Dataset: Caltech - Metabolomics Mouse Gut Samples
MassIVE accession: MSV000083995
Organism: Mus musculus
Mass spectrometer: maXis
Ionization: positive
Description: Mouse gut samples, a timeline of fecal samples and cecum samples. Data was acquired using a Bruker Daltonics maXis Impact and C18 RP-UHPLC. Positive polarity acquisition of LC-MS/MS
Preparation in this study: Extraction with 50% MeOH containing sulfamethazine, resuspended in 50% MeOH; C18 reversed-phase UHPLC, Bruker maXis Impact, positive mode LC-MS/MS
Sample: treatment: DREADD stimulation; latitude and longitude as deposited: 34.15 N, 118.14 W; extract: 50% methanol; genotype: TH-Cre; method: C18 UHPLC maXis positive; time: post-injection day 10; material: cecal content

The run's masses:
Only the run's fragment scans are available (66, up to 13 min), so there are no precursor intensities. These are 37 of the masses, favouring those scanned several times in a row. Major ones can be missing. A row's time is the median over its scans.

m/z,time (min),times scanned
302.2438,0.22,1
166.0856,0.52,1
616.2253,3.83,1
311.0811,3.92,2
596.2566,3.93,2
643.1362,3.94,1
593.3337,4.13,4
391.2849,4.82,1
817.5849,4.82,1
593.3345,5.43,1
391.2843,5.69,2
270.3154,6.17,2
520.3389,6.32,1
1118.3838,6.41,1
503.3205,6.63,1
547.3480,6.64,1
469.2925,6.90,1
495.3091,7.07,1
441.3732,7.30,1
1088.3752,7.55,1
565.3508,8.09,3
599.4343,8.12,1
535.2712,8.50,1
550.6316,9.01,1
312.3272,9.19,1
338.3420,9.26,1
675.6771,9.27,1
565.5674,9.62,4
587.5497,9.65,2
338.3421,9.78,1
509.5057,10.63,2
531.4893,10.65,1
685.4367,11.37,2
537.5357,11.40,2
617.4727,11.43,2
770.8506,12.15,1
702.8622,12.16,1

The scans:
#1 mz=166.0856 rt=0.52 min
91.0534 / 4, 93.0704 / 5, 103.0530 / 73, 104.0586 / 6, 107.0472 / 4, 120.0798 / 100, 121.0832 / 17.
Level 2: Phenylalanine | C9H11NO2 | [M+H]+ | NC(Cc1ccccc1)C(=O)O.
Annotated peaks:
120.0798: C8H10N+ phenylalanine immonium
103.0530: C8H7+
93.0704: C7H9+ (*Cc1ccccc1)
91.0534: C7H7+ benzyl/tropylium

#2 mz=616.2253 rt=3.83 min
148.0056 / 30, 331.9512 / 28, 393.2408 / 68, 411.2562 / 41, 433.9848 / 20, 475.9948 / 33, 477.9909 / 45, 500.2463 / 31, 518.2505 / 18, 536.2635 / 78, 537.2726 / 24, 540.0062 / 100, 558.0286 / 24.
Likely formula C26H43NO10S2 ([M+Na]+, ion C26H43NNaO10S2+). (p = 0.93).
Annotated peaks:
536.2635: C26H43NNaO7S+
518.2505: C26H41NNaO6S+
148.0056: C4H6NO3S+

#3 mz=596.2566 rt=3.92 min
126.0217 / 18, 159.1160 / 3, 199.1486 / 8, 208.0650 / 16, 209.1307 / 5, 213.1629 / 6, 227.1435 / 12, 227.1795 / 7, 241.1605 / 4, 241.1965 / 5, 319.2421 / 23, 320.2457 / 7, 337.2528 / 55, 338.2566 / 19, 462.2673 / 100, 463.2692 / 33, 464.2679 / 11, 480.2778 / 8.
[M+H]+ of C26H45NO10S2; a weak lead is 3-Sulfocholyltaurine, CC(CCC(=O)NCCS(=O)(=O)O)C1CCC2C3C(O)CC4CC(OS(=O)(=O)O)CCC4(C)C3CC(O)C12C or something close to it. (p = 0.53). Class: Steroids and steroid derivatives.
Annotated peaks:
464.2679: C22H42NO7S+
241.1965: C15H29S+
241.1605: C14H25OS+
227.1795: C17H23+
227.1435: C16H19O+
213.1629: C16H21+
209.1307: C16H17+
199.1486: C15H19+
126.0217: C2H8NO3S+
Chance of each structure for C26H45NO10S2 [M+H]+:
0.40 3-Sulfocholyltaurine, CC(CCC(=O)NCCS(=O)(=O)O)C1CCC2C3C(O)CC4CC(OS(=O)(=O)O)CCC4(C)C3CC(O)C12C
0.13 CC(CCC(=O)NCCS(=O)(=O)O)C1CCC2C3C(OS(=O)(=O)O)CC4CC(O)CCC4(C)C3CC(O)C12C
0.06 CC(CCC(=O)NCCS(=O)(=O)O)C1CCC2C3C(OS(=O)(=O)O)C(O)C4CC(O)CCC4(C)C3CCC12C
0.41 other

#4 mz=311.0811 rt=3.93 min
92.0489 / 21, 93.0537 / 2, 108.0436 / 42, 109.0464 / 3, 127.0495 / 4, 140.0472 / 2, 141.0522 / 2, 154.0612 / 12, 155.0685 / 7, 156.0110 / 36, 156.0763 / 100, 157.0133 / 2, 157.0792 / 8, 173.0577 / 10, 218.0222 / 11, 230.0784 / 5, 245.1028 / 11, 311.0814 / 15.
[M+H]+ of C12H14N4O4S, probably Sulfadimethoxine, COc1cc(NS(=O)(=O)c2ccc(N)cc2)nc(OC)n1. (p = 0.79). Class: Benzene and substituted derivatives.
Annotated peaks:
311.0814: C12H15N4O4S+ (precursor)
245.1028: C12H13N4O2+
218.0222: C6H8N3O4S+ (*S(=O)(=O)Nc1cc(OC)nc(OC)n1)
156.0763: C6H10N3O2+ (*Nc1cc(OC)nc(OC)n1)
156.0110: C6H6NO2S+ (*S(=O)(=O)c1ccc(N)cc1)
154.0612: C6H8N3O2+ (*Nc1cc(OC)nc(OC)n1)
127.0495: C5H7N2O2+
108.0436: C6H6NO+
92.0489: C6H6N+ (*c1ccc(N)cc1)
Chance of each structure for C12H14N4O4S [M+H]+:
0.79 Sulfadimethoxine, COc1cc(NS(=O)(=O)c2ccc(N)cc2)nc(OC)n1
0.09 sulphamoprine, COc1cc(OC)nc(NS(=O)(=O)c2ccc(N)cc2)n1
0.05 Sulfadoxine, COc1ncnc(NS(=O)(=O)c2ccc(N)cc2)c1OC
0.07 other

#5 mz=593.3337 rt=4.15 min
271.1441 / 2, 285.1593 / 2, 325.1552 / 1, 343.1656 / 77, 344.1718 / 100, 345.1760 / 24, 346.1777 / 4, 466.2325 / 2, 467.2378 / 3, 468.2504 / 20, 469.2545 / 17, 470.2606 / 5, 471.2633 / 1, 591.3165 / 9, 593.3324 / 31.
Likely formula C33H44N4O6 ([M+H]+, ion C33H45N4O6+). (p = 0.88). Class: Tetrapyrroles and derivatives.
Annotated peaks:
593.3324: C33H45N4O6+ (precursor)
469.2545: C28H37O6+
Chance of each structure for C33H44N4O6 [M+H]+:
0.12 CCC1=C(C)C(=O)NC1CC1=NC(=Cc2[nH]c(CC3NC(=O)C(CC)C3C)c(C)c2CCC(=O)O)C(CCC(=O)O)=C1C (in silico)
0.04 CCC=C(C)C(Cc1[nH]c(C=C2N=C(CC3NC(=O)C(C)=C3CC)C(C)=C2CCC(=O)O)c(CCC(=O)O)c1C)NC=O
0.84 other

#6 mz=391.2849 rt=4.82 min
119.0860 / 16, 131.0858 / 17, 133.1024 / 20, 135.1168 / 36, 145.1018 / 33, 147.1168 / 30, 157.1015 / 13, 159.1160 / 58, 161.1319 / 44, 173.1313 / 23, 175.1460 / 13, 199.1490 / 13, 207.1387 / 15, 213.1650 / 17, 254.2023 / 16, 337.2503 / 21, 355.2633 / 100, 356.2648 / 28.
Likely formula C24H38O4 ([M+H]+, ion C24H39O4+). (p = 0.80).
Annotated peaks:
355.2633: C24H35O2+
337.2503: C24H33O+
254.2023: C19H26+•
173.1313: C13H17+
161.1319: C12H17+
159.1160: C12H15+
157.1015: C12H13+
147.1168: C11H15+
135.1168: C10H15+
131.0858: C10H11+
119.0860: C9H11+
Chance of each structure:
0.16 CC(CCC(=O)O)C1CCC2C3CC(=O)C4CC(O)CCC4(C)C3CCC12C as [M+H]+
0.06 3beta,7beta-Dihydroxychol-5-en-24-oic Acid, CC(CCC(=O)O)C1CCC2C3C(O)C=C4CC(O)CCC4(C)C3CCC12C as [M+H]+
0.04 Muricholic acid, CC(CCC(=O)O)C1CCC2C3C(O)C(O)C4CC(O)CCC4(C)C3CCC12C as [M+H-H2O]+
0.04 12alpha-hydroxy-3-oxo-5beta-cholan-24-oate, CC(CCC(=O)O)C1CCC2C3CCC4CC(=O)CCC4(C)C3CC(O)C12C as [M+H]+
0.70 other

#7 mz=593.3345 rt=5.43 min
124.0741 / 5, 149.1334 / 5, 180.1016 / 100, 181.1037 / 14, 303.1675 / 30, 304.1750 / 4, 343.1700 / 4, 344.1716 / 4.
[M+H]+ of C33H44N4O6; best candidate, uncertain: Urobilinogen, CCC1=C(C)C(Cc2[nH]c(Cc3[nH]c(CC4NC(=O)C(C)=C4CC)c(C)c3CCC(=O)O)c(CCC(=O)O)c2C)NC1=O. (p = 0.64). Class: Tetrapyrroles and derivatives.
Annotated peaks:
304.1750: C14H26NO6+
303.1675: C17H23N2O3+
180.1016: C10H14NO2+
Chance of each structure for C33H44N4O6 [M+H]+:
0.64 Urobilinogen, CCC1=C(C)C(Cc2[nH]c(Cc3[nH]c(CC4NC(=O)C(C)=C4CC)c(C)c3CCC(=O)O)c(CCC(=O)O)c2C)NC1=O
0.06 CCC1=C(C)C(Cc2[nH]c(Cc3[nH]c(CC4NC(=O)C(CC)=C4C)c(C)c3CCC(=O)O)c(CCC(=O)O)c2C)NC1=O
0.30 other

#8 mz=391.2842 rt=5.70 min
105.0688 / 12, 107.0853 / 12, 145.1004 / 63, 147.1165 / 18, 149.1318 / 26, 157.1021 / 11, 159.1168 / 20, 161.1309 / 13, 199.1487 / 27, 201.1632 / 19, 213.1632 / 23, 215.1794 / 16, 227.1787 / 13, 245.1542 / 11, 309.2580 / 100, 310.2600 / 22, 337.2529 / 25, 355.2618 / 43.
Putatively 12-Ketolithocholic acid (C24H38O4, [M+H]+): CC(CCC(=O)O)C1CCC2C3CCC4CC(O)CCC4(C)C3CC(=O)C12C. Compound class: Lipids and lipid-like molecules / Steroids and steroid derivatives.
Annotated peaks:
355.2618: C24H35O2+
337.2529: C24H33O+
309.2580: C23H33+
245.1542: C16H21O2+
227.1787: C17H23+
215.1794: C16H23+
213.1632: C16H21+
201.1632: C15H21+
199.1487: C15H19+
161.1309: C12H17+
159.1168: C12H15+
149.1318: C11H17+
147.1165: C11H15+
145.1004: C11H13+
107.0853: C8H11+
105.0688: C8H9+

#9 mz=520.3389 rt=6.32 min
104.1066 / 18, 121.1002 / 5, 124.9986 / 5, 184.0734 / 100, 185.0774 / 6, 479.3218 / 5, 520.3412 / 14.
[M+H]+ of LPC 18:2, C26H50NO7P (rule-based lipid annotation).
Annotated peaks:
520.3412: C26H51NO7P+ (precursor)
184.0734: C5H15NO4P+
124.9986: C2H6O4P+
121.1002: C9H13+
104.1066: C5H14NO+

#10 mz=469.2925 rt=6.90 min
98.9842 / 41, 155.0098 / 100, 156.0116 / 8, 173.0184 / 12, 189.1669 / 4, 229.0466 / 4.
Tentatively the lipid LPG O-16:1 (C22H45O8P, [M+H]+). (p = 0.69).
Annotated peaks:
155.0098: C3H8O5P+
98.9842: H4O4P+

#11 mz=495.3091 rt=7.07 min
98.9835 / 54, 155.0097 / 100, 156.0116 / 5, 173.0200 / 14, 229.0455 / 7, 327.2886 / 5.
Likely formula C24H47O8P ([M+H]+, ion C24H48O8P+). (p = 0.97). Class: Glycerophospholipids.
Annotated peaks:
327.2886: C20H39O3+
229.0455: C6H14O7P+
173.0200: C3H10O6P+
155.0097: C3H8O5P+
98.9835: H4O4P+

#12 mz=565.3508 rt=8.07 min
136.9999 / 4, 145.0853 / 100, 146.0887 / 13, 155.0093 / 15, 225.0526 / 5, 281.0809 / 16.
Likely formula C28H53O9P ([M+H]+, ion C28H54O9P+). (p = 0.97).
Annotated peaks:
155.0093: C3H8O5P+
145.0853: C7H13O3+
136.9999: C3H6O4P+

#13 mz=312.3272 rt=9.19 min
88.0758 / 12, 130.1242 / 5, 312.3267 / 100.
Likely formula C20H41NO ([M+H]+, ion C20H42NO+). A better scan would help confirm this. (p = 0.88).
Annotated peaks:
312.3267: C20H42NO+ (precursor)
88.0758: C4H10NO+

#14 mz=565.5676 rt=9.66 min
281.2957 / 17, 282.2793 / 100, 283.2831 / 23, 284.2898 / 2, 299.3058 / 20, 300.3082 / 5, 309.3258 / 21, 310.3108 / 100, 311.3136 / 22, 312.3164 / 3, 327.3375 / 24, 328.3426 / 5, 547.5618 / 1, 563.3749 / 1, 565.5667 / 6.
Likely N-[2-(hexadecanoylamino)ethyl]octadecanamide, CCCCCCCCCCCCCCCCCC(=O)NCCNC(=O)CCCCCCCCCCCCCCC or a close isomer (C36H72N2O2, [M+H]+). (p = 0.73).
Annotated peaks:
565.5667: C36H73N2O2+ (precursor)
327.3375: C20H43N2O+
310.3108: C20H40NO+
309.3258: C20H41N2+
299.3058: C18H39N2O+
282.2793: C18H36NO+
281.2957: C18H37N2+

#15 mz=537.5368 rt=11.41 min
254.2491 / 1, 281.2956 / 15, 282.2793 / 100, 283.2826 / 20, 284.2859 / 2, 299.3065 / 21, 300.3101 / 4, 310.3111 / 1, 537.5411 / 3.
[M+H]+ of C34H68N2O2; a weak lead is N-[2-(hexadecanoylamino)ethyl]hexadecanamide, CCCCCCCCCCCCCCCC(=O)NCCNC(=O)CCCCCCCCCCCCCCC or something close to it. (p = 0.68).
Annotated peaks:
299.3065: C18H39N2O+
282.2793: C18H36NO+
281.2956: C18H37N2+

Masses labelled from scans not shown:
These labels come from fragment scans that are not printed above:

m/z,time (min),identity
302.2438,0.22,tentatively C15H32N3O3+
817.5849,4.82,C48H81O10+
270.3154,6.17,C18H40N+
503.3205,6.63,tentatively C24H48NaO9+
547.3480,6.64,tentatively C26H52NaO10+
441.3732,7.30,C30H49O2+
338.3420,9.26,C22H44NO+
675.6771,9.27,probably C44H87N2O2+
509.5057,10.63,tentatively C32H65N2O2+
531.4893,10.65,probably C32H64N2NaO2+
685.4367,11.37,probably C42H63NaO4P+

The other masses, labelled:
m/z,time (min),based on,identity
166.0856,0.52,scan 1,"putatively Phenylalanine, C9H11NO2 [M+H]+"
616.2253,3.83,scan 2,probably C26H43NO10S2 [M+Na]+
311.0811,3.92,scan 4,"likely Sulfadimethoxine, C12H14N4O4S [M+H]+, often an added standard"
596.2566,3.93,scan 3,"tentatively 3-Sulfocholyltaurine or an isomer, C26H45NO10S2 [M+H]+"
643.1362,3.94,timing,"probably [2M+Na]+ of the molecule that gives 311.0811 (likely Sulfadimethoxine), often an added standard"
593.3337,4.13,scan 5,probably C33H44N4O6 [M+H]+
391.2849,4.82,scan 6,probably C24H38O4 [M+H]+
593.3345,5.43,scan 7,"tentatively Urobilinogen, C33H44N4O6 [M+H]+"
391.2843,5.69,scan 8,"putatively 12-Ketolithocholic acid, C24H38O4 [M+H]+"
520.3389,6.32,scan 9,"LPC 18:2, C26H50NO7P [M+H]+"
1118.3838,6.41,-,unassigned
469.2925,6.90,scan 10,"tentatively LPG O-16:1, C22H45O8P [M+H]+"
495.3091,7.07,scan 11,probably C24H47O8P [M+H]+
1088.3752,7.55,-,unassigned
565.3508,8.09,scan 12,probably C28H53O9P [M+H]+
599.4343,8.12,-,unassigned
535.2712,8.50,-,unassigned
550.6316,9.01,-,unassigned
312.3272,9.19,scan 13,probably C20H41NO [M+H]+
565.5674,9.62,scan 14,"likely N-[2-(hexadecanoylamino)ethyl]octadecanamide or an isomer, C36H72N2O2 [M+H]+, usually a lab contaminant"
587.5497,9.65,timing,"probably [M+Na]+ of the molecule that gives 565.5674 (likely N-[2-(hexadecanoylamino)ethyl]octadecanamide or an isomer), usually a lab contaminant"
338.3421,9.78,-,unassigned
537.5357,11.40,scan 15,"tentatively N-[2-(hexadecanoylamino)ethyl]hexadecanamide or an isomer, C34H68N2O2 [M+H]+, usually a lab contaminant"
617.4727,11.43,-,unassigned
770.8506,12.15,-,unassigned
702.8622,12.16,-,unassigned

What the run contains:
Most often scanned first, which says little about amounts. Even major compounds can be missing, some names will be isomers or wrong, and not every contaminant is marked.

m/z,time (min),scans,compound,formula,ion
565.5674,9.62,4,"likely N-[2-(hexadecanoylamino)ethyl]octadecanamide or an isomer, usually a lab contaminant",C36H72N2O2,[M+H]+
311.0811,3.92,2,"likely Sulfadimethoxine, often an added standard",C12H14N4O4S,[M+H]+
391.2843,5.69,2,putatively 12-Ketolithocholic acid,C24H38O4,[M+H]+
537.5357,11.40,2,"tentatively N-[2-(hexadecanoylamino)ethyl]hexadecanamide or an isomer, usually a lab contaminant",C34H68N2O2,[M+H]+
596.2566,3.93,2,tentatively 3-Sulfocholyltaurine or an isomer,C26H45NO10S2,[M+H]+
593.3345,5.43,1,tentatively Urobilinogen,C33H44N4O6,[M+H]+
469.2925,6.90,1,tentatively LPG O-16:1,C22H45O8P,[M+H]+
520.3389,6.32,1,LPC 18:2,C26H50NO7P,[M+H]+
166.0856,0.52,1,putatively Phenylalanine,C9H11NO2,[M+H]+